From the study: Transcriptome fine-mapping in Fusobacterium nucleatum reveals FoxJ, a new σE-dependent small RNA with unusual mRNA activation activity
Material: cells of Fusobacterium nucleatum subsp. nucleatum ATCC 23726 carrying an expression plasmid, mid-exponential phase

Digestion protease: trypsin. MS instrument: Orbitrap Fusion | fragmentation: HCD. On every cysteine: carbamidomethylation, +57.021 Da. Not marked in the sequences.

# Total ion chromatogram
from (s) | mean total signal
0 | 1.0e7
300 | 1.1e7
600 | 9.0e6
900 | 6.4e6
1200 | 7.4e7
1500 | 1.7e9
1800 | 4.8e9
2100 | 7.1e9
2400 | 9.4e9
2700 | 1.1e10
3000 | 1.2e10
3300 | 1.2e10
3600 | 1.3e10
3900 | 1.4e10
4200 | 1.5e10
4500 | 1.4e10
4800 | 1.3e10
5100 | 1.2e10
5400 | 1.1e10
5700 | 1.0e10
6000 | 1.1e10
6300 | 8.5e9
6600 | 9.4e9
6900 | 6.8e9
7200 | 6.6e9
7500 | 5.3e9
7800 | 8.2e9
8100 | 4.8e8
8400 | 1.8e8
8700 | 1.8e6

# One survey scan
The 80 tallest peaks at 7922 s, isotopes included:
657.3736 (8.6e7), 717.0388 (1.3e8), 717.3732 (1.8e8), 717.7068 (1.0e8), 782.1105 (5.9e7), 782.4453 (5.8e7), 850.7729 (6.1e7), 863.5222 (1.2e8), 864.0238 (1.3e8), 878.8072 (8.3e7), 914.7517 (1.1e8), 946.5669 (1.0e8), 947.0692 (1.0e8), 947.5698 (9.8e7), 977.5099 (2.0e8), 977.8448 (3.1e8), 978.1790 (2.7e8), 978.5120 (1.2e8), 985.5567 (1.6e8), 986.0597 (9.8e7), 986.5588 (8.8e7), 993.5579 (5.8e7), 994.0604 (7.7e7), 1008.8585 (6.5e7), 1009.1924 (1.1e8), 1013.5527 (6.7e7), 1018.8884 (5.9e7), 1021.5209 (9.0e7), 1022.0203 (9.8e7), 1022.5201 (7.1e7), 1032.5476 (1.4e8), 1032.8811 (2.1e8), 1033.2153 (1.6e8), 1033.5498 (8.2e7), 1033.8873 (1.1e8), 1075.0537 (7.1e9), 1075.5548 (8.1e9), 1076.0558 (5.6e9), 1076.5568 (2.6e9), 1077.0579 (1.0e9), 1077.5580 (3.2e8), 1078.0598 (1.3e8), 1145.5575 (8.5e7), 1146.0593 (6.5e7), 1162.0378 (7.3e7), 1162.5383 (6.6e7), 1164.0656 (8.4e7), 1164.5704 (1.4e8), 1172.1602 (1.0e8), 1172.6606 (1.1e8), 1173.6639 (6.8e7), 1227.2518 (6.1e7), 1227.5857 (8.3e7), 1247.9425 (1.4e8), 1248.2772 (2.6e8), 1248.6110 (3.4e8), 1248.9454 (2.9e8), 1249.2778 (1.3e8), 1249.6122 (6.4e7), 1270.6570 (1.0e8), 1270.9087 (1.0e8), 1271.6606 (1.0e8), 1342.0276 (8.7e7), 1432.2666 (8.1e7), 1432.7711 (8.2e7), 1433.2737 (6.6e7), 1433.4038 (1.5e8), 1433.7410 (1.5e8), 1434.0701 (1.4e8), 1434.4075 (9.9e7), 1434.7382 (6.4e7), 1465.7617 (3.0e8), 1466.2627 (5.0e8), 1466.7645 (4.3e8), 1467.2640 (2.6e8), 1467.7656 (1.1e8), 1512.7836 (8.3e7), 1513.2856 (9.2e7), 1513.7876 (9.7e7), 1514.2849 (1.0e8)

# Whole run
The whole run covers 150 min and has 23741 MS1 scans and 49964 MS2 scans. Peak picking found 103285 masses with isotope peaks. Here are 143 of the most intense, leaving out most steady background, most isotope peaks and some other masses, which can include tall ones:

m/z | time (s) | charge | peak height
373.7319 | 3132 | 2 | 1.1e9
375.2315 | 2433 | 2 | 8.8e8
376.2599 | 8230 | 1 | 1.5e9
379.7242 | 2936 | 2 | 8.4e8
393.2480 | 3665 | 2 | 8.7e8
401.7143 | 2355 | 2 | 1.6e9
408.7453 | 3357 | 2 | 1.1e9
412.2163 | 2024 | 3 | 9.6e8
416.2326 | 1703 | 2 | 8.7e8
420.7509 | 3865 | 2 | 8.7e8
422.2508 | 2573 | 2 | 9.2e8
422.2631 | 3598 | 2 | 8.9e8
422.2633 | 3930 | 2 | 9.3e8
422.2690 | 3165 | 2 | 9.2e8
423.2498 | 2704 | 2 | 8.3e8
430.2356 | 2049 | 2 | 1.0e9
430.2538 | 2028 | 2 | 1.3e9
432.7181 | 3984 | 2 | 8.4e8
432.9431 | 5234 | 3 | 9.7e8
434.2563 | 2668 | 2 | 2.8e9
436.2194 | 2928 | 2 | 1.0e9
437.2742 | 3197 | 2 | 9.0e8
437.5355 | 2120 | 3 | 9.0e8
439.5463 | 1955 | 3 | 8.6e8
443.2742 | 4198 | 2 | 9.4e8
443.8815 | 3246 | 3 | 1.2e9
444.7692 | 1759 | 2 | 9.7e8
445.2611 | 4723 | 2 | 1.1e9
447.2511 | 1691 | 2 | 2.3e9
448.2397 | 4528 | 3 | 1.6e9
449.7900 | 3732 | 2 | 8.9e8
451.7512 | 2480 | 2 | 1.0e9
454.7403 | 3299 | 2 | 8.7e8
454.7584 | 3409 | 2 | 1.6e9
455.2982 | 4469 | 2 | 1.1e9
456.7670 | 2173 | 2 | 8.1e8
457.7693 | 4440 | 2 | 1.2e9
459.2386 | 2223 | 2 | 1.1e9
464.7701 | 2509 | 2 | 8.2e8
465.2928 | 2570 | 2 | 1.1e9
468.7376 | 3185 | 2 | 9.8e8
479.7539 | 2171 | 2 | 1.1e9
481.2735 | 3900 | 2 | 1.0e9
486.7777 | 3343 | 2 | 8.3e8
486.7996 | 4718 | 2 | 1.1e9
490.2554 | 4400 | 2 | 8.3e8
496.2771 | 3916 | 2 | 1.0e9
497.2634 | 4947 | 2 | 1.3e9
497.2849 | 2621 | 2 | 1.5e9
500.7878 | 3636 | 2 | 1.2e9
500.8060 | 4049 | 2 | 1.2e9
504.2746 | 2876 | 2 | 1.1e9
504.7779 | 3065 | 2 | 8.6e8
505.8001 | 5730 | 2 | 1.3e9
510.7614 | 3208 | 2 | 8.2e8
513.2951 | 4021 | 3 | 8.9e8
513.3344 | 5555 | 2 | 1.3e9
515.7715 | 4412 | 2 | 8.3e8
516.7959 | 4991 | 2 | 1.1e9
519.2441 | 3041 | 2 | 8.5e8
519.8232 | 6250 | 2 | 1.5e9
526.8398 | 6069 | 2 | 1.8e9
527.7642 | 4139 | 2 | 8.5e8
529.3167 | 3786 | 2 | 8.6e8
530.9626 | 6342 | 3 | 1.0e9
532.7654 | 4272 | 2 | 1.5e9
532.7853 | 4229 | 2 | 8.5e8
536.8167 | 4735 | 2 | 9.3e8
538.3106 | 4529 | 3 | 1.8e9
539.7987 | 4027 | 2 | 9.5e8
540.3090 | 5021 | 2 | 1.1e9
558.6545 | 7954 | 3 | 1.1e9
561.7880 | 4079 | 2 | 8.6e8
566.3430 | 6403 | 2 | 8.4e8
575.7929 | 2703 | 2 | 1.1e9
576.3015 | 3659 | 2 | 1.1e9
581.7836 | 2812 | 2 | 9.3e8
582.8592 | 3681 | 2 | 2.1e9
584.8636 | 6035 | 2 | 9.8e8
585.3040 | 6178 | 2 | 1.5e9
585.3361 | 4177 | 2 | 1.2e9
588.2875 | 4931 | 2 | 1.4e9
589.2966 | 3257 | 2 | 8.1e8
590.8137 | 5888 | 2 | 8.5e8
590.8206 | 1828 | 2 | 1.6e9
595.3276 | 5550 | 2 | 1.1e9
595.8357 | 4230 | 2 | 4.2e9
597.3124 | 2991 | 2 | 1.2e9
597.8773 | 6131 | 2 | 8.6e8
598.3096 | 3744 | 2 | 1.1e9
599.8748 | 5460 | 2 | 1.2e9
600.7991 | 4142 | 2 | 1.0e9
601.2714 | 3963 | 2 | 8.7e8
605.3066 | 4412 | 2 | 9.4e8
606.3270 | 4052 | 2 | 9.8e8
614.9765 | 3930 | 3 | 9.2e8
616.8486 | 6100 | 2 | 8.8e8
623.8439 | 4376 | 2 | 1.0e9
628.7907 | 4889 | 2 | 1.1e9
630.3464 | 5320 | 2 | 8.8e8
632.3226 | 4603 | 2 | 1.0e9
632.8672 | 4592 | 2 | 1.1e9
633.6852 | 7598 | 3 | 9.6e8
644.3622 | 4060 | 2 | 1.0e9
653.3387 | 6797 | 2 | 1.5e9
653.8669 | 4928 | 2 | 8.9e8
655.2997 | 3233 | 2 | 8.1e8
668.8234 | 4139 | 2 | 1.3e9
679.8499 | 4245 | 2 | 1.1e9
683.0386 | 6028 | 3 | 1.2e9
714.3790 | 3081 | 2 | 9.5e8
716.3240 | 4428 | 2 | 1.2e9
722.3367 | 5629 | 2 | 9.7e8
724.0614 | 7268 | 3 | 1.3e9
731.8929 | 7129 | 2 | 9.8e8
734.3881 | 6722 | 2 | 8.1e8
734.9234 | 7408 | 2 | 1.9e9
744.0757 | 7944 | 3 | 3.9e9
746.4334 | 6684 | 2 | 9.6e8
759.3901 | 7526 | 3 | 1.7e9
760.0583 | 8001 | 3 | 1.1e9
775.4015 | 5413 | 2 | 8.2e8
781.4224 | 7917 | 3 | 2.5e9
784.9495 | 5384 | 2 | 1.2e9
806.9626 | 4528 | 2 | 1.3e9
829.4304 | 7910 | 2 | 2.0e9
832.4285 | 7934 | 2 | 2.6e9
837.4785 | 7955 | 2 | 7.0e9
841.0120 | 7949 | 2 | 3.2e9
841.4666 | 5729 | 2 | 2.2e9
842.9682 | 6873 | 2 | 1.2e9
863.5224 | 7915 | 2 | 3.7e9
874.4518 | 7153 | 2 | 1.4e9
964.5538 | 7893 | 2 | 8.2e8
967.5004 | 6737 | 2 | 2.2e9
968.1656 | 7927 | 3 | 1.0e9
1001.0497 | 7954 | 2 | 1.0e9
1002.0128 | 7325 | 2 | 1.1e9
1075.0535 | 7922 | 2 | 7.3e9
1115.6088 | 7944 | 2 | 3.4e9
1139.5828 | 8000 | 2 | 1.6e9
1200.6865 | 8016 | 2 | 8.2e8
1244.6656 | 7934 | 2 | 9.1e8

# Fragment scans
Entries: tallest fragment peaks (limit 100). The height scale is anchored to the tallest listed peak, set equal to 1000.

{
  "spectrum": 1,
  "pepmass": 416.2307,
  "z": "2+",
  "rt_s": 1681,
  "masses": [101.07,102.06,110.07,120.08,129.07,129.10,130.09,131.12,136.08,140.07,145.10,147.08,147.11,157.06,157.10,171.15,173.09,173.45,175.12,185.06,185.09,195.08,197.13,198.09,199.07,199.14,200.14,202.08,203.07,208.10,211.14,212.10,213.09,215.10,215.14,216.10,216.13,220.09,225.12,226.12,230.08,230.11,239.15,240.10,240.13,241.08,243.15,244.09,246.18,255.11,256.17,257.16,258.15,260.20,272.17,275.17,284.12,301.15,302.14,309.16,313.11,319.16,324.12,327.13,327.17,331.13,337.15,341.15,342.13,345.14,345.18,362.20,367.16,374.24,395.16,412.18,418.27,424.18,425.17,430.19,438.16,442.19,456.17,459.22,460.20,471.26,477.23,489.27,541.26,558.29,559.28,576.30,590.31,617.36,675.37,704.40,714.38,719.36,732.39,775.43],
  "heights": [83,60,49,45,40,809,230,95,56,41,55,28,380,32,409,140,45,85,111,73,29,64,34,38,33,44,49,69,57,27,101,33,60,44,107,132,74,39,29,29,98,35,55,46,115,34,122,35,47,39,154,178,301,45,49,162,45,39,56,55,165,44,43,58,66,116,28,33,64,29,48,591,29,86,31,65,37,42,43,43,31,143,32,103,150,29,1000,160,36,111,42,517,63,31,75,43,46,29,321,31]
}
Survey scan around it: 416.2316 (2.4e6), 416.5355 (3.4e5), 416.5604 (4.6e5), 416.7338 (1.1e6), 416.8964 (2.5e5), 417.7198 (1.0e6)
What each peak is: y1 +K = 147.11, y2 +Q = 275.17, y3 +S = 362.20, y4 +D = 477.23, y5 +V = 576.30, y6 +V = 675.37, y7 +G = 732.39, b2 +VG = 157.10, b3 +V = 256.17, y1-17 = 130.09, y2-18 = 257.16, y2-17 = 258.15, y3-17 = 345.18, y4-18 = 459.22, y4-17 = 460.20, y4-18^2 = 230.11, y5-18 = 558.29, y5-17 = 559.28, y7-18 = 714.38, a2 = 129.10, VV-28 internal = 171.15, DS-18 internal = 185.06, SQ-18 internal = 198.09, VV internal = 199.14, DS internal = 203.07, VD internal = 215.10, SQ internal = 216.10, VDS-18 internal = 284.12, VDS internal = 302.14, DSQ-18 internal = 313.11, DSQ internal = 331.13, VDSQ internal = 430.19, immonium Q = 101.07
Proposed sequence: VGVVDSQK
Estimated probability: 99%

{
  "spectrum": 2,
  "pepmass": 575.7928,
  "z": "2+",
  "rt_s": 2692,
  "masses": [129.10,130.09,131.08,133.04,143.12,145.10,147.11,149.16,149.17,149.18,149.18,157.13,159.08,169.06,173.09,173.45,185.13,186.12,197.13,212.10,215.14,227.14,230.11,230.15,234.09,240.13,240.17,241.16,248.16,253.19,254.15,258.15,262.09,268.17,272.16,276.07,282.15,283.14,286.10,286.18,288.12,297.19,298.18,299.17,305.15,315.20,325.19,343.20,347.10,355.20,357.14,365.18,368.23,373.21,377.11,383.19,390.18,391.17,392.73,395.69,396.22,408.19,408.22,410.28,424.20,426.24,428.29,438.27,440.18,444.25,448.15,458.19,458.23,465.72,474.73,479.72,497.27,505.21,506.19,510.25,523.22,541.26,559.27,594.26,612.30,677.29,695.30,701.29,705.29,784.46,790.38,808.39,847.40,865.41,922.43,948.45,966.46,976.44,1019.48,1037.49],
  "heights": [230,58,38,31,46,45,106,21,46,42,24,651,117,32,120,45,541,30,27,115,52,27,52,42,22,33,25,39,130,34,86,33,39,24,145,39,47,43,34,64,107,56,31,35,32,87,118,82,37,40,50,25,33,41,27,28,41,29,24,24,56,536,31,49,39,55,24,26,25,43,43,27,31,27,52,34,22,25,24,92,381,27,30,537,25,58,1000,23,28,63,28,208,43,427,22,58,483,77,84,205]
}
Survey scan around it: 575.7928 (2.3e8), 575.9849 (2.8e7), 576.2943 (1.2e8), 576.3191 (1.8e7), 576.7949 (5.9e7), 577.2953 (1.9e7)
What each peak is: y1 +K = 147.11, y2 +T = 248.16, y3 +C = 408.19, y4 +D = 523.22, y5 +A = 594.26, y6 +T = 695.30, y7 +L = 808.39, y8 +G = 865.41, y9 +T = 966.46, y10 +A = 1037.49, b2 +IA = 185.13, b3 +T = 286.18, b4 +G = 343.20, y1-18 = 129.10, y1-17 = 130.09, y2-18 = 230.15, y3-18 = 390.18, y3-17 = 391.17, y4-18 = 505.21, y4-17 = 506.19, y6-18 = 677.29, y7-18 = 790.38, y7-18^2 = 395.69, y8-18 = 847.40, y8-18^2 = 424.20, y9-18 = 948.45, y9-18^2 = 474.73, y10-18 = 1019.48, y10-18^2 = 510.25, b3-18 = 268.17, b4-18 = 325.19, b5-18 = 438.27, a2 = 157.13, a4 = 315.20, TG-28 internal = 131.08, AT-28 internal = 145.10, TG internal = 159.08, AT internal = 173.09, LT-18 internal = 197.13, ATG-18 internal = 212.10, LT internal = 215.14, ATG internal = 230.11, CT-28 internal = 234.09, TGL-18 internal = 254.15, CT internal = 262.09, TGL internal = 272.16, DC internal = 276.07, TAD internal = 288.12, ADC internal = 347.10, TGLT internal = 373.21, DCT internal = 377.11, TADC internal = 448.15, immonium C(cam) = 133.04
Proposed sequence: IATGLTADCTK
Estimated probability: 99%

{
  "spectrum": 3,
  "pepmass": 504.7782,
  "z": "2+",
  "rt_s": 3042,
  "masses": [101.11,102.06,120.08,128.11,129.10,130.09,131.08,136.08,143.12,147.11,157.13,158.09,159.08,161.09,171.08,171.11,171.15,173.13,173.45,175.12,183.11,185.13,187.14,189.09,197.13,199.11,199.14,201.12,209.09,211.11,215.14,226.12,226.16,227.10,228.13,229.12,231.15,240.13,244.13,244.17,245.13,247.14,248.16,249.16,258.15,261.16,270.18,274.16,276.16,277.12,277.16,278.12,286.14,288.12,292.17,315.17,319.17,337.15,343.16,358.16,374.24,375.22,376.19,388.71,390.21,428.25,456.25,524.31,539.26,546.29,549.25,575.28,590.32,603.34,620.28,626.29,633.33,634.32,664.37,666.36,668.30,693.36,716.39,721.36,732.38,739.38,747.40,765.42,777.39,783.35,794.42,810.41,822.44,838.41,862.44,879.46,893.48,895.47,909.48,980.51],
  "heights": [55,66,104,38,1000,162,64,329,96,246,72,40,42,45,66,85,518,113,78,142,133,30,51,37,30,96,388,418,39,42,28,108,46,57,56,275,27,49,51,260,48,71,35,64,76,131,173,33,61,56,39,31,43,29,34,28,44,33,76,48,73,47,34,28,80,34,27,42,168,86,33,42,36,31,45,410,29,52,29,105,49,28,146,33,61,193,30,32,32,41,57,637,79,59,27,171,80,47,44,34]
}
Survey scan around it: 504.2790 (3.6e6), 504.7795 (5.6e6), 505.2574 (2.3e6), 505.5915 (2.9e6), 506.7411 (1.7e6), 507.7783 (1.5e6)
What each peak is: y1 +R = 175.12, y5 = 539.26, y6 +S = 626.29, y7 +L = 739.38, y8 +A = 810.41, y9 +V = 909.48, b2 +VV = 199.14, b3 +A = 270.18, b8 = 747.40, y1-17 = 158.09, y2-17 = 245.13, y7-18 = 721.36, a2 = 171.15, LSG-18 internal = 240.13, LSG internal = 258.15, immonium Y = 136.08
Proposed sequence: VVALSGGYSR
Estimated probability: 99%
Likely interfering peptide: KYGLGDLNK (2+), giving y1 = 147.11, y2 = 261.16, b2 = 292.17, y3 = 374.24, y5 = 546.29, b6 = 634.32, y7 = 716.39, y8 = 879.46

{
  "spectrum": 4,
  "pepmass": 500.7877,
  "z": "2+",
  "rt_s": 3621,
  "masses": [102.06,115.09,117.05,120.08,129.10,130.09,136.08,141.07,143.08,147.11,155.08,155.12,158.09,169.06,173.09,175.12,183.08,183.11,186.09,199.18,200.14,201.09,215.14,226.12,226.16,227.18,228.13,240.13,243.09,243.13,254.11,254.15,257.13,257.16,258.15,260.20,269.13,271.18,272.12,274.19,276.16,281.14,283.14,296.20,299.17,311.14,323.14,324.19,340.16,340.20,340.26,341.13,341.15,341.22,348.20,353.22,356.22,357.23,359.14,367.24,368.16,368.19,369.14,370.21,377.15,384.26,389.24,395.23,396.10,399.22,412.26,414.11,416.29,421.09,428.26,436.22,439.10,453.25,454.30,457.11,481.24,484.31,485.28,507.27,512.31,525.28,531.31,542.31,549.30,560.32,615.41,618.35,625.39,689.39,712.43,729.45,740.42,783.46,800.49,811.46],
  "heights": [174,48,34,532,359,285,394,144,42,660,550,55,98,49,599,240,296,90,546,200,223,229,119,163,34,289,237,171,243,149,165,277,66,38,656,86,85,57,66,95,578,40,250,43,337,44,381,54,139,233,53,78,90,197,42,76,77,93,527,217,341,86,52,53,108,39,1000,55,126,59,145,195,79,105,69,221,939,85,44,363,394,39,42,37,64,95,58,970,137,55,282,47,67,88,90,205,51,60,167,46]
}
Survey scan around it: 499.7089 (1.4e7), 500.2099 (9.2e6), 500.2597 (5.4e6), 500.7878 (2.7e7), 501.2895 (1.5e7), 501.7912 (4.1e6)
What each peak is: y1 +K = 147.11, y2 +E = 276.16, y3 +L = 389.24, y5 +II = 615.41, y6 +N = 729.45, y7 +A = 800.49, b2 +EA = 201.09, b3 +A = 272.12, y1-18 = 129.10, y1-17 = 130.09, y2-18 = 258.15, y4-18 = 484.31, y6-17 = 712.43, y7-17 = 783.46, b2-18 = 183.08, b3-18 = 254.11, b4-18 = 368.16, b4-17 = 369.14, b5-18 = 481.24, a1 = 102.06, a2 = 173.09, AAN internal = 257.13, ANI internal = 299.17, IIL internal = 340.26, NII internal = 341.22, ILE internal = 356.22, AANI internal = 370.21, ANII internal = 412.26, NIIL internal = 454.30
Proposed sequence: EAANIILEK
Estimated probability: 99%

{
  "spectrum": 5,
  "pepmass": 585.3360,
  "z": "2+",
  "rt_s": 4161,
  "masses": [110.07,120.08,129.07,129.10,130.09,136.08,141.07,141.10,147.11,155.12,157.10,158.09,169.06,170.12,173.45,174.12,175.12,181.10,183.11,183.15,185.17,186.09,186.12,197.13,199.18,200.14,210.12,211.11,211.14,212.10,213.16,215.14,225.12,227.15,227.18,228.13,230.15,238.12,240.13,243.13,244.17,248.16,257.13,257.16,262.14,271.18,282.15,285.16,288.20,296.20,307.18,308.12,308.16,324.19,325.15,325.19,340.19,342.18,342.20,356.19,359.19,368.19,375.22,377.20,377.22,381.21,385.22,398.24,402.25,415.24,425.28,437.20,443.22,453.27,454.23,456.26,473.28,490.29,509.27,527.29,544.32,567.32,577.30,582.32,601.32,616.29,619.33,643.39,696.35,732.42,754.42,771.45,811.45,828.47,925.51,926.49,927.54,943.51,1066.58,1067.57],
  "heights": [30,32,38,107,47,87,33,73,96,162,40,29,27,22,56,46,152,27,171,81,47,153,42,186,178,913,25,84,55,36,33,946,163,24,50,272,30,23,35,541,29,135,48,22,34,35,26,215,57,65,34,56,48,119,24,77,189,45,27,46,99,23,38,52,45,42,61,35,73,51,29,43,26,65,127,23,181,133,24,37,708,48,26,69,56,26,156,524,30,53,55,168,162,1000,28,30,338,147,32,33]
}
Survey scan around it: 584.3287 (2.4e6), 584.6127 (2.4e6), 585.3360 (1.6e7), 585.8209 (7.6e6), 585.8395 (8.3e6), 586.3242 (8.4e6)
What each peak is: y1 +R = 175.12, y2 +I = 288.20, y3 +N = 402.25, y4 +A = 473.28, y5 +A = 544.32, y6 +V = 643.39, y7 +Q = 771.45, y8 +G = 828.47, y9 +V = 927.54, b2 +EL = 243.13, b3 +V = 342.20, y1-17 = 158.09, y2-17 = 271.18, y3-17 = 385.22, y4-17 = 456.26, y5-17 = 527.29, y7-17 = 754.42, y8-17 = 811.45, b2-18 = 225.12, b3-18 = 324.19, b4-18 = 381.21, b5-18 = 509.27, a2 = 215.14, VG-28 internal = 129.10, VG internal = 157.10, LV-28 internal = 185.17, GQ internal = 186.09, LV internal = 213.16, AAN internal = 257.13, VGQ internal = 285.16, GQVA internal = 356.19, LVGQ internal = 398.24
Proposed sequence: ELVGQVAANIR
Estimated probability: 99%
Likely interfering peptide: NINPIEIETK (2+), giving y1 = 147.11, b2 = 228.13, y2 = 248.16, b3 = 342.18, y3 = 377.20, y4 = 490.29, y5 = 619.33, y6 = 732.42, y8 = 943.51

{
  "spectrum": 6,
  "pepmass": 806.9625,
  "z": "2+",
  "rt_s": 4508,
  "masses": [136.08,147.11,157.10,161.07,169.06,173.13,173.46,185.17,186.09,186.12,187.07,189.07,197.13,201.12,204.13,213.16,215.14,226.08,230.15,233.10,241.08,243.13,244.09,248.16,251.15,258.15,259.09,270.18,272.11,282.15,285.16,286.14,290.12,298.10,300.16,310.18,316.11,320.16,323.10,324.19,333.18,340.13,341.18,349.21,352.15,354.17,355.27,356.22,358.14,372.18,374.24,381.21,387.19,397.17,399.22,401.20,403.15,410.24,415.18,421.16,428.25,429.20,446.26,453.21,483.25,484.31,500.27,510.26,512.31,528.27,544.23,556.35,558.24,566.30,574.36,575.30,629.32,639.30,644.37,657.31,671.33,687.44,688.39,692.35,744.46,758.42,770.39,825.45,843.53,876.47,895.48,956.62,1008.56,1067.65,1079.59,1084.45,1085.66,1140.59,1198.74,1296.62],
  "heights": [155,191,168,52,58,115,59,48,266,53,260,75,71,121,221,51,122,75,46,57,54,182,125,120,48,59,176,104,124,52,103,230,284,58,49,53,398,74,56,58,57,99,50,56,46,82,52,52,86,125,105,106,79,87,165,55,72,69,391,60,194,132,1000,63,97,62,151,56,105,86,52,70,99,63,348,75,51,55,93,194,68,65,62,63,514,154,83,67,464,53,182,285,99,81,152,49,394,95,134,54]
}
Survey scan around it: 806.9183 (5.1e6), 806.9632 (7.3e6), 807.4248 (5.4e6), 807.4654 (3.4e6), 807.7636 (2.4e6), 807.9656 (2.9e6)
What each peak is: y1 +K = 147.11, y2 +T = 248.16, y3 +T = 349.21, y4 +P = 446.26, y5 +K = 574.36, y6 +I = 687.44, y7 +G = 744.46, y8 +V = 843.53, y9 +I = 956.62, y10 +E = 1085.66, y11 +I = 1198.74, b2 +VG = 157.10, b3 +E = 286.14, b4 +E = 415.18, b5 +I = 528.27, b6 +E = 657.31, b7 +I = 770.39, y2-18 = 230.15, y4-18 = 428.25, y5-18 = 556.35, y10-18 = 1067.65, b4-18 = 397.17, b5-18 = 510.26, b6-18 = 639.30, a3 = 258.15, a4 = 387.19, a5 = 500.27, a6 = 629.32, GE-18 internal = 169.06, IV-28 internal = 185.17, GE internal = 187.07, IV internal = 213.16, EI-28 internal = 215.14, EE-18 internal = 241.08, EI internal = 243.13, EE internal = 259.09, IVG internal = 270.18, PTT-18 internal = 282.15, GEE-18 internal = 298.10, PTT internal = 300.16, GEE internal = 316.11, EEI-18 internal = 354.17, IEI internal = 356.22, EEI internal = 372.18, EIVG internal = 399.22, GEEI internal = 429.20
Proposed sequence: VGEEIEIVGIKPTTK
Estimated probability: 99%
Likely interfering peptide: GMTMIALHNGGGVGIGK (2+), giving b2 = 189.07, y2 = 204.13, b3 = 290.12, y4 = 374.24, b4 = 421.16, y8 = 644.37, y9 = 758.42, y10 = 895.48, y11 = 1008.56, y12 = 1079.59, b14 = 1296.62

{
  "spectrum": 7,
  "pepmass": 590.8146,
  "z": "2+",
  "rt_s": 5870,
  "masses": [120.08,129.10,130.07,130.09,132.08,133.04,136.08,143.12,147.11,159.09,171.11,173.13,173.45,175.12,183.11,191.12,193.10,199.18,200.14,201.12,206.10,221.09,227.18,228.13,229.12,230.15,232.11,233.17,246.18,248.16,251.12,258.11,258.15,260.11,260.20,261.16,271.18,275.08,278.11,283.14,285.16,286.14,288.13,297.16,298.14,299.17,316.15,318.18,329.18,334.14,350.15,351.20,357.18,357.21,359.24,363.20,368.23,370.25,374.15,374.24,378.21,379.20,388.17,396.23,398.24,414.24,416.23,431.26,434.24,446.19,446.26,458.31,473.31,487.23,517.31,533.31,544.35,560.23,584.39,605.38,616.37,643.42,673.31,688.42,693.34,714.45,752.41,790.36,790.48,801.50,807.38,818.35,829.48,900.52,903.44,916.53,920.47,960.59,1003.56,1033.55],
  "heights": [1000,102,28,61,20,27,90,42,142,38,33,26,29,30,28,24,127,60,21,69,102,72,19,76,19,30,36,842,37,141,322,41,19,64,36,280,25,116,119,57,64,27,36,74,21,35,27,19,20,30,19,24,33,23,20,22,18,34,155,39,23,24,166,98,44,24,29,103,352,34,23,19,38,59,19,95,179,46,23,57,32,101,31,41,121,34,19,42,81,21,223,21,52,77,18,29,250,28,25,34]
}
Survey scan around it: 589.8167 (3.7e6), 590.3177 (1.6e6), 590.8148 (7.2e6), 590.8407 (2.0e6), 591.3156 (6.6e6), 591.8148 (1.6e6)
What each peak is: y1 +K = 147.11, y2 +T = 248.16, y3 +W = 434.24, y4 +V = 533.31, y5 +C = 693.34, y6 +N = 807.38, y7 +L = 920.47, y8 +L = 1033.55, b2 +FL = 261.16, b3 +L = 374.24, y1-18 = 129.10, y1-17 = 130.09, y2-18 = 230.15, y3-18 = 416.23, y6-17 = 790.36, y7-17 = 903.44, a2 = 233.17, LL-28 internal = 199.18, LN-28 internal = 200.14, LL internal = 227.18, LN internal = 228.13, CV-28 internal = 232.11, CV internal = 260.11, NC internal = 275.08, WT internal = 288.13, NCV internal = 374.15, LNC internal = 388.17, CVW internal = 446.19, LNCV internal = 487.23, NCVW internal = 560.23, immonium F = 120.08, immonium C(cam) = 133.04, immonium W = 159.09
Proposed sequence: FLLNCVWTK
Estimated probability: 99%
Likely interfering peptide: MFADAVLGNLK (2+), giving y2 = 260.20, b3 = 350.15, y4 = 431.26, y5 = 544.35, y6 = 643.42, y7 = 714.45, y8 = 829.48, y9 = 900.52

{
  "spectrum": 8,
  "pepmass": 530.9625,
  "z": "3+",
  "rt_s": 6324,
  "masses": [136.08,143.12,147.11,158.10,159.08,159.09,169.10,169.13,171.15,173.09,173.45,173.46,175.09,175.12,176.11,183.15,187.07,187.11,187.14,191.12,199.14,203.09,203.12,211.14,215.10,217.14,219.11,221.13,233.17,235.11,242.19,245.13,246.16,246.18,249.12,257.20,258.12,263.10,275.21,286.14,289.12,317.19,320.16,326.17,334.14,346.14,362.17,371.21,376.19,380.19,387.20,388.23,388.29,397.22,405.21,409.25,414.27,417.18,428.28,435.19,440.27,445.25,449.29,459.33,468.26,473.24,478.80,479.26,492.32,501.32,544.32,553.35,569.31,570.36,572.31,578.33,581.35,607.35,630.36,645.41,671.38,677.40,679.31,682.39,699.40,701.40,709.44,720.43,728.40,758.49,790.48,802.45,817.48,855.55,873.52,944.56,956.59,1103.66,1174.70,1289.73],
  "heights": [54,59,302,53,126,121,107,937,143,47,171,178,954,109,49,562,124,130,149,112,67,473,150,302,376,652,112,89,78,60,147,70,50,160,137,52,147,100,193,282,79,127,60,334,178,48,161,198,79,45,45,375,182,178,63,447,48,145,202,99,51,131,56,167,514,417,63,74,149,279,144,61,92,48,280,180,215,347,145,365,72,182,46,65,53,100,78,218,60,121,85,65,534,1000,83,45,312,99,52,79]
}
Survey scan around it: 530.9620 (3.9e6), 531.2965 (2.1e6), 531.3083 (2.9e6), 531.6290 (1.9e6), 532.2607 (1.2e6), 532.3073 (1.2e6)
What each peak is: y1 +K = 147.11, y2 +K = 275.21, y3 +L = 388.29, y4 +A = 459.33, y5 +W = 645.41, y6 +I = 758.49, y7 +P = 855.55, y7^2 = 428.28, y8 +T = 956.59, y8^2 = 478.80, y9 +F = 1103.66, y10 +A = 1174.70, y11 +D = 1289.73, b2 +AM = 203.09, b4 +VD = 417.18, y2-18 = 257.20, a2 = 175.09, VDA internal = 286.14, AFT internal = 320.16, DAF internal = 334.14, MVD internal = 346.14, IWA internal = 371.21, PIW internal = 397.22, DAFT internal = 435.19, PIWA internal = 468.26, PIWAL internal = 581.35, PIWALK internal = 709.44, immonium W = 159.09
Proposed sequence: AMVDAFTPIWALKK
Estimated probability: 99%
Likely interfering peptide: VVLHEVLTAELAAAR (3+), giving y1 = 175.12, b2 = 199.14, y2 = 246.16, y3 = 317.19, y4 = 388.23, b4 = 449.29, y5 = 501.32, b5 = 578.33, y6 = 630.36, b6 = 677.40, y7 = 701.40, b7 = 790.48, y8 = 802.45

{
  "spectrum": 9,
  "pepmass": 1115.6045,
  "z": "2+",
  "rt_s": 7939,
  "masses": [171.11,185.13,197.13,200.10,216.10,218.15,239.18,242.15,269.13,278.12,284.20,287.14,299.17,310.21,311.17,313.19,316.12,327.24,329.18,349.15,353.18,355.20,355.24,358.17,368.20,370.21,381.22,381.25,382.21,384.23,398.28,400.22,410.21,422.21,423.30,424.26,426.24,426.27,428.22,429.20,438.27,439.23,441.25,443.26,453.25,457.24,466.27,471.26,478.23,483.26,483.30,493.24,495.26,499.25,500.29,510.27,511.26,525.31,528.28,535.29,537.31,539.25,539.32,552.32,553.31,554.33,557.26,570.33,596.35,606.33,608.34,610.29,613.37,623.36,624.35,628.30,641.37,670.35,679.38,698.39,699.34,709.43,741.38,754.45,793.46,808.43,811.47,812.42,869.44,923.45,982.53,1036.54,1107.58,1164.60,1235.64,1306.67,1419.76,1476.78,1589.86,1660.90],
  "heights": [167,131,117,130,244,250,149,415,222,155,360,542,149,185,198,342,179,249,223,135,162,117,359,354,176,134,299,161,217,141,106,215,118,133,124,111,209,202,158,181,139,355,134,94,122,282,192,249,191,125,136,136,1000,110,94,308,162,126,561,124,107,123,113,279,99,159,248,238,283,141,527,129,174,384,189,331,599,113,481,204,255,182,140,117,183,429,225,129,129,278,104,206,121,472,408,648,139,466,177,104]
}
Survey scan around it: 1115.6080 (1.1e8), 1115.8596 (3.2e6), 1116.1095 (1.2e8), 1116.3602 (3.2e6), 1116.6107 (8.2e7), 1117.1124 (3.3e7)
What each peak is: y2 +AK = 218.15, y3 +Y = 381.22, y4 +N = 495.26, y5 +I = 608.34, y6 +A = 679.38, y7 +E = 808.43, y8 +D = 923.45, y9 +L = 1036.54, y10 +A = 1107.58, y11 +G = 1164.60, y12 +A = 1235.64, y13 +A = 1306.67, y14 +I = 1419.76, y15 +G = 1476.78, y16 +L = 1589.86, y17 +A = 1660.90, b2 +IG = 171.11, b3 +I = 284.20, b4 +A = 355.24, b6 +SQ = 570.33, b7 +A = 641.37, b8 +L = 754.45, b9 +G = 811.47, y4-17 = 478.23, b5-18 = 424.26, b6-18 = 552.32, b6-17 = 553.31, b7-18 = 623.36, b7-17 = 624.35, b9-18 = 793.46, a4 = 327.24, a7 = 613.37, IA internal = 185.13, QA internal = 200.10, SQ internal = 216.10, GIA internal = 242.15, ASQ-18 internal = 269.13, NY internal = 278.12, ASQ internal = 287.14, AIN internal = 299.17, QAL internal = 313.19, DEA internal = 316.12, GIAS internal = 329.18, NYA internal = 349.15, ASQA internal = 358.17, QALG internal = 370.21, IASQ internal = 400.22, EAIN internal = 428.22, ALDE internal = 429.20
Proposed sequence: IGIASQALGIAAGALDEAINYAK
Estimated probability: 99%

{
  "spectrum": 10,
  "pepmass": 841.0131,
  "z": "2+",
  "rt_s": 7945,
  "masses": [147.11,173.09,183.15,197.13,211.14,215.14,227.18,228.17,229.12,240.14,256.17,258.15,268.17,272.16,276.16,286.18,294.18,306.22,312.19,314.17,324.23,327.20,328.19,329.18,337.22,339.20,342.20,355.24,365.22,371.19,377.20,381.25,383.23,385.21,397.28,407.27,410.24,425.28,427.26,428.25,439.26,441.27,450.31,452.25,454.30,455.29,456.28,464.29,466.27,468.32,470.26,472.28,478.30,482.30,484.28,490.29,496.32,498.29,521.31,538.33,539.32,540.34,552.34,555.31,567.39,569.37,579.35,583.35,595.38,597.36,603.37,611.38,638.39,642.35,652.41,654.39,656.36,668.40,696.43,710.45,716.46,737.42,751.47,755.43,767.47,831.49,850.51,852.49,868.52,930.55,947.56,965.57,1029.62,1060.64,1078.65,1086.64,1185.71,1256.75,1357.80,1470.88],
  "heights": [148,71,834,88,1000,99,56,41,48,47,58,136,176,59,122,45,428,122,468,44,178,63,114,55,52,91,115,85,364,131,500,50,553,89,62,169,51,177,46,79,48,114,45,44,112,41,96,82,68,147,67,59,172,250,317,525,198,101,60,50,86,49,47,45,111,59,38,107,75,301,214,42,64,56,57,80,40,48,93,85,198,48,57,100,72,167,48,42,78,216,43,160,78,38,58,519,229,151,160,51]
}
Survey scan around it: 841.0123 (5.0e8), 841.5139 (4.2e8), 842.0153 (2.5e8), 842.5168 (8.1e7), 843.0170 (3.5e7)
What each peak is: y1 +K = 147.11, y2 +E = 276.16, y3 +T = 377.20, y4 +I = 490.29, y5 +I = 603.37, y6 +L = 716.46, y7 +D = 831.49, y8 +V = 930.55, y9 +V = 1029.62, y10 +G = 1086.64, y11 +V = 1185.71, y12 +A = 1256.75, y13 +T = 1357.80, y14 +L = 1470.88, b2 +LP = 211.14, b3 +L = 324.23, b4 +T = 425.28, b5 +A = 496.32, b6 +V = 595.38, b7 +G = 652.41, b8 +V = 751.47, b10 +VD = 965.57, b11 +L = 1078.65, y2-18 = 258.15, y4-18 = 472.28, b3-18 = 306.22, b4-18 = 407.27, b5-18 = 478.30, b10-18 = 947.56, b11-18 = 1060.64, a2 = 183.15, a4 = 397.28, a5 = 468.32, a6 = 567.39, TA internal = 173.09, LT-18 internal = 197.13, LT internal = 215.14, LI internal = 227.18, DL internal = 229.12, VGV internal = 256.17, LTA-18 internal = 268.17, TAV internal = 272.16, LTA internal = 286.18, PLT-18 internal = 294.18, PLT internal = 312.19, VVD internal = 314.17, AVGV internal = 327.20, VDL internal = 328.19, TAVG internal = 329.18, DLI internal = 342.20, VGVV internal = 355.24, GVVD internal = 371.19, PLTA internal = 383.23, VVDL internal = 427.26, VDLI internal = 441.27, DLII internal = 455.29, PLTAV internal = 482.30, PLTAVG internal = 539.32
Proposed sequence: LPLTAVGVVDLIITEK
Estimated probability: 99%
Likely interfering peptide: VDGLLVGVIANAQGLLM[Oxidation]NYPEYR (3+), giving b4 = 385.21, b5 = 498.29, b6 = 597.36, b7 = 654.39

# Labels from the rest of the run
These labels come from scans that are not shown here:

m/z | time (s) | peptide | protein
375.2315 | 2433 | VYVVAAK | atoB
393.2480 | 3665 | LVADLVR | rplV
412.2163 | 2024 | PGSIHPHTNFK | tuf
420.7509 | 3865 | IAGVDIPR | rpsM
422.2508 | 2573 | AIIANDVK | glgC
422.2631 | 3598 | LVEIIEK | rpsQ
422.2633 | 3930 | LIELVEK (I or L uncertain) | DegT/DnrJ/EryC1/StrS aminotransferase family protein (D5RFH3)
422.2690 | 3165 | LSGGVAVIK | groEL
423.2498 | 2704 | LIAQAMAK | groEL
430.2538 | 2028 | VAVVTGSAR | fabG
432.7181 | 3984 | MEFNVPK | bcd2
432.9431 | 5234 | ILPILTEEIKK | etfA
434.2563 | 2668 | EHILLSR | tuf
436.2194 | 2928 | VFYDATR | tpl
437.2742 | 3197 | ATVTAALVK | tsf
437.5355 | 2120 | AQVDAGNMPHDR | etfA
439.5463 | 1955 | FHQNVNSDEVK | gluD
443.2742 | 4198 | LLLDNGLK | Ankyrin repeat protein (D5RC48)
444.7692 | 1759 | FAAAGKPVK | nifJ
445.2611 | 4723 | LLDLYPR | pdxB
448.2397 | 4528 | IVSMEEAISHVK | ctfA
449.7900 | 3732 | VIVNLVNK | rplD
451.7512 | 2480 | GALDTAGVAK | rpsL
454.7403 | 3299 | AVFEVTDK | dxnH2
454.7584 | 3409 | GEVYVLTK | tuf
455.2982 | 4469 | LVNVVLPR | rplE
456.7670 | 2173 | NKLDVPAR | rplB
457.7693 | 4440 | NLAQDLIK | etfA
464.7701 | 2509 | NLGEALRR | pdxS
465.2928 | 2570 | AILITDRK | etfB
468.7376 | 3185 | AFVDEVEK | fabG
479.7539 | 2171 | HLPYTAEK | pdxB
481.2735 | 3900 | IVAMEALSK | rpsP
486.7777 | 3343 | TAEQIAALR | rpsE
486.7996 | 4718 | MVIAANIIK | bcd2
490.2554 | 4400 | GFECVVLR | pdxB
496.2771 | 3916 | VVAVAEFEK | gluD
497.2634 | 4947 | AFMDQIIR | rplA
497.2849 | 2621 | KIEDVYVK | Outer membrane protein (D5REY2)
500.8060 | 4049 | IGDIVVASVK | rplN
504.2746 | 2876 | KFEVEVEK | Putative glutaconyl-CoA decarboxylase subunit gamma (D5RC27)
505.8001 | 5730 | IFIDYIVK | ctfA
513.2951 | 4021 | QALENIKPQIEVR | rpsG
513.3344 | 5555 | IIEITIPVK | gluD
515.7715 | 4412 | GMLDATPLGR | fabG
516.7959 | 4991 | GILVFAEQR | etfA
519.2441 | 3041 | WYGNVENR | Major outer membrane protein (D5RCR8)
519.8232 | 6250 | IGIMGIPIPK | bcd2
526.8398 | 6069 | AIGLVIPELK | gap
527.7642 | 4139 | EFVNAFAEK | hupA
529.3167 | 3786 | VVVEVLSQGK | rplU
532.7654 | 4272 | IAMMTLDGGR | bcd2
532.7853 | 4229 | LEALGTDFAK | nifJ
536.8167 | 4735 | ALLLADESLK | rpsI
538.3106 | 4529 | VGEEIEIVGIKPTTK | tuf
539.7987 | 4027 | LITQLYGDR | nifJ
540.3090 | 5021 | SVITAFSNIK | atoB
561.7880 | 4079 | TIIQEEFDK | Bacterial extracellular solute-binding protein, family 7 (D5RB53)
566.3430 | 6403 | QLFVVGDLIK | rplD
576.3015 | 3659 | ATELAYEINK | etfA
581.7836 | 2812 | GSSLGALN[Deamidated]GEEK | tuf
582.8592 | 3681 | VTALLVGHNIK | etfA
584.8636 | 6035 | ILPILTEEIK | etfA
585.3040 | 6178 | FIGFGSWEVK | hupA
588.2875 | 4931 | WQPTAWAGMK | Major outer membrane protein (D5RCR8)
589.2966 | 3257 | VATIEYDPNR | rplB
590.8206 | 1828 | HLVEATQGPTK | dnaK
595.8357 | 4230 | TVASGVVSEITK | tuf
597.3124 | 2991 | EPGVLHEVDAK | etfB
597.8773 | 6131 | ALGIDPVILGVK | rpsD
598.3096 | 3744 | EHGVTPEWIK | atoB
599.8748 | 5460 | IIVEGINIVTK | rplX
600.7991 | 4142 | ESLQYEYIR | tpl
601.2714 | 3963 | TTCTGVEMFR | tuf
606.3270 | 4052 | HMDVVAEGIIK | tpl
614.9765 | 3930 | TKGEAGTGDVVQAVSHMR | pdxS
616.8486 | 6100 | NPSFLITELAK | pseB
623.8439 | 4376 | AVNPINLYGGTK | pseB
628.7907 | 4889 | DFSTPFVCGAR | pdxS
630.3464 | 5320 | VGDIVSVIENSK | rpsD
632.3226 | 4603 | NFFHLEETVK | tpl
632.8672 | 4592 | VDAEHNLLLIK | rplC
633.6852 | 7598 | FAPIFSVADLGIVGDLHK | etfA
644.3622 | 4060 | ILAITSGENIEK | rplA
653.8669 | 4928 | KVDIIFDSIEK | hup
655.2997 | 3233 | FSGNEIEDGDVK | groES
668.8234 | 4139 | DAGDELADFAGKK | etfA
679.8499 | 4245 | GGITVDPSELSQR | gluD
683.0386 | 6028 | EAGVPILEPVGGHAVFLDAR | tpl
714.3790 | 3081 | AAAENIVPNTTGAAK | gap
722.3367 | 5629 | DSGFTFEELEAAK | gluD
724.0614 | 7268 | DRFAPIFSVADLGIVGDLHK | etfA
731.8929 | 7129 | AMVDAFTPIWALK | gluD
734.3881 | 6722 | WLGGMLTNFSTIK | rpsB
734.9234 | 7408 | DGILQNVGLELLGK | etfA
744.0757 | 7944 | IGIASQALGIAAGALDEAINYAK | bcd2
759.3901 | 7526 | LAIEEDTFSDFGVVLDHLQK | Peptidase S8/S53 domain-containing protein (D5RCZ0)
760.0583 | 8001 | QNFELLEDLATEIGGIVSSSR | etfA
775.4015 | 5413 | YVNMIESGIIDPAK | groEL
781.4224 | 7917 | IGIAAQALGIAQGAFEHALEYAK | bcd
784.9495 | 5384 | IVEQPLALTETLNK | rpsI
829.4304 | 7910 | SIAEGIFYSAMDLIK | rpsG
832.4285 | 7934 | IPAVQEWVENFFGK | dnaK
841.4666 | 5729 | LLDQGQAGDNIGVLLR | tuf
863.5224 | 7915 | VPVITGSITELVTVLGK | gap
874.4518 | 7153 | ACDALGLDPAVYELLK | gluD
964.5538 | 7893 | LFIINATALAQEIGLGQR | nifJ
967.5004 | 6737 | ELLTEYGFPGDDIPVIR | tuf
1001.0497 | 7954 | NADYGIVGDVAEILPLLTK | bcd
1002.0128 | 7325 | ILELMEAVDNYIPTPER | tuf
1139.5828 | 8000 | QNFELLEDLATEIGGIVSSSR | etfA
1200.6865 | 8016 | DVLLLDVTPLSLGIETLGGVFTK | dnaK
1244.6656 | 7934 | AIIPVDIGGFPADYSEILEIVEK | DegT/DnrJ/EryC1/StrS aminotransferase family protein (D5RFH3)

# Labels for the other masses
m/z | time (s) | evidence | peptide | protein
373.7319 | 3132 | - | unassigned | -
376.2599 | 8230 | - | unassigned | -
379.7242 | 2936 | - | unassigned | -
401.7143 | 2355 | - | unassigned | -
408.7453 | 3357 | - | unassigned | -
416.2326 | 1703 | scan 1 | VGVVDSQK | Outer membrane protein (D5REY2)
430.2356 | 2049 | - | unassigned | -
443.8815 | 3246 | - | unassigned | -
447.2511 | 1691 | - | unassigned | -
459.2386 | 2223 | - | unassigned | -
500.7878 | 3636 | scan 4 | EAANIILEK | etfB
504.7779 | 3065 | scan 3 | VVALSGGYSR | fda
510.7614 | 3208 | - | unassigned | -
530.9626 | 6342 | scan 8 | AMVDAFTPIWALKK | gluD
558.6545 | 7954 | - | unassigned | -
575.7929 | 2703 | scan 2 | IATGLTADCTK | etfA
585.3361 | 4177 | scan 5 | ELVGQVAANIR | rplF
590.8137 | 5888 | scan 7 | FLLNCVWTK | nifJ
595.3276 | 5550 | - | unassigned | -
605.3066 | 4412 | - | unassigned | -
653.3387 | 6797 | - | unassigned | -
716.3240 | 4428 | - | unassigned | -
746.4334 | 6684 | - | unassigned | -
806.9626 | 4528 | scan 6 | VGEEIEIVGIKPTTK | tuf
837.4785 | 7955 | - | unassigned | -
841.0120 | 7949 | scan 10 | LPLTAVGVVDLIITEK | dxnH2
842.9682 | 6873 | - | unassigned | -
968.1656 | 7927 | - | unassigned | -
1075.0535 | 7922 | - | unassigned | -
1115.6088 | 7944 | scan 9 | IGIASQALGIAAGALDEAINYAK | bcd2

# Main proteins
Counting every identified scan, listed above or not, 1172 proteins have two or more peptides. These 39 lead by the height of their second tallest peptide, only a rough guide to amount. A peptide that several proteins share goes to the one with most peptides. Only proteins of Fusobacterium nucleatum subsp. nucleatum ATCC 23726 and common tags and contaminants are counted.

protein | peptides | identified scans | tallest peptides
Elongation factor Tu (tuf, Q8R603) | 56 | 252 | 4.2e9 2.8e9 2.2e9
Electron transfer flavoprotein FAD-binding domain protein (etfA, D5RDU7) | 47 | 180 | 2.1e9 1.9e9 1.3e9
Glyceraldehyde-3-phosphate dehydrogenase (gap, D5RAR0) | 27 | 106 | 3.7e9 1.8e9 9.5e8
Chaperone protein DnaK (dnaK, Q8RH05) | 55 | 191 | 2.6e9 1.6e9 8.2e8
Acyl-CoA dehydrogenase, C-terminal domain protein (bcd2, D5RDU9) | 26 | 131 | 3.9e9 1.5e9 1.5e9
DNA-binding protein HU 1 (hupA, D5RAC4) | 8 | 18 | 6.3e9 1.5e9 8.5e8
Glutamate dehydrogenase (gluD, D5RE87) | 41 | 120 | 1.4e9 1.3e9 1.1e9
3-oxoacid CoA-transferase, A subunit (ctfA, D5RCS0) | 29 | 76 | 1.6e9 1.3e9 7.5e8
Electron transfer flavoprotein domain protein (etfB, D5RDU8) | 30 | 107 | 1.2e9 1.2e9 1.1e9
Acetyl-CoA C-acetyltransferase (atoB, D5RE94) | 62 | 277 | 1.1e9 1.1e9 8.8e8
4-phosphoerythronate dehydrogenase (pdxB, D5RE86) | 35 | 82 | 1.1e9 1.1e9 8.3e8
Tyrosine phenol-lyase (tpl, Q8RHM6) | 50 | 163 | 1.2e9 1.0e9 1.0e9
Rubredoxin (bcd, D5RDA0) | 46 | 102 | 2.5e9 1.0e9 3.4e8
Large ribosomal subunit protein uL1 (rplA, Q8RHI3) | 23 | 41 | 1.3e9 1.0e9 8.0e8
3-oxoacyl-[acyl-carrier-protein] reductase (fabG, D5RE93) | 17 | 48 | 1.3e9 9.8e8 8.3e8
Pyruvate synthase (nifJ, D5RD18) | 105 | 264 | 9.7e8 9.5e8 8.5e8
Small ribosomal subunit protein uS9 (rpsI, Q8RGG8) | 12 | 26 | 1.2e9 9.3e8 6.0e8
Pyridoxal 5'-phosphate synthase subunit PdxS (pdxS, Q8RDP7) | 23 | 94 | 1.1e9 9.2e8 8.2e8
DegT/DnrJ/EryC1/StrS aminotransferase family protein (HMPREF0397_1958, D5RFH3) | 44 | 78 | 9.3e8 9.1e8 4.9e8
Small ribosomal subunit protein uS7 (rpsG, Q8RIM0) | 22 | 43 | 2.0e9 8.9e8 7.3e8
UDP-N-acetylglucosamine 4,6-dehydratase (pseB, D5RFG3) | 37 | 109 | 1.0e9 8.8e8 7.7e8
3-oxoacid CoA-transferase, B subunit (dxnH2, D5RCS1) | 21 | 88 | 3.2e9 8.7e8 7.3e8
Outer membrane protein (HMPREF0397_1767, D5REY2) | 18 | 43 | 1.5e9 8.7e8 7.5e8
Small ribosomal subunit protein uS4 (rpsD, Q8RE43) | 21 | 37 | 8.8e8 8.6e8 6.4e8
Major outer membrane protein (HMPREF0397_1003, D5RCR8) | 38 | 110 | 1.4e9 8.5e8 7.0e8
Large ribosomal subunit protein uL4 (rplD, Q8RIF6) | 18 | 70 | 8.9e8 8.4e8 5.7e8
Chaperonin GroEL (groEL, Q8R5X7) | 53 | 221 | 9.2e8 8.3e8 8.2e8
Large ribosomal subunit protein uL2 (rplB, Q8RIF8) | 23 | 54 | 8.1e8 8.1e8 7.0e8
Phosphate acetyltransferase (pta, D5RD20) | 28 | 74 | 8.1e8 8.0e8 6.4e8
Small ribosomal subunit protein uS5 (rpsE, Q8RIH3) | 9 | 51 | 8.3e8 8.0e8 4.0e8
Large ribosomal subunit protein uL18 (rplR, Q8RIH2) | 6 | 15 | 1.1e9 7.9e8 4.8e8
Large ribosomal subunit protein uL6 (rplF, Q8RIH1) | 15 | 37 | 1.2e9 7.8e8 6.4e8
Large ribosomal subunit protein uL24 (rplX, Q8RIG6) | 12 | 20 | 1.2e9 7.5e8 5.4e8
Large ribosomal subunit protein uL14 (rplN, Q8RIG5) | 10 | 19 | 1.2e9 7.5e8 4.2e8
Fructose-bisphosphate aldolase class 1 (fda, Q8RGH3) | 28 | 90 | 8.6e8 7.4e8 5.7e8
Large ribosomal subunit protein uL3 (rplC, Q8RIF5) | 23 | 77 | 1.1e9 7.4e8 6.2e8
Co-chaperonin GroES (groES, Q8R5X6) | 12 | 29 | 8.1e8 7.2e8 6.7e8
ABC transporter, substrate-binding protein, family 5 (oppA3, D5RBV3) | 46 | 128 | 7.3e8 7.0e8 6.3e8
Elongation factor Ts (tsf, Q8R600) | 36 | 102 | 9.0e8 6.9e8 5.5e8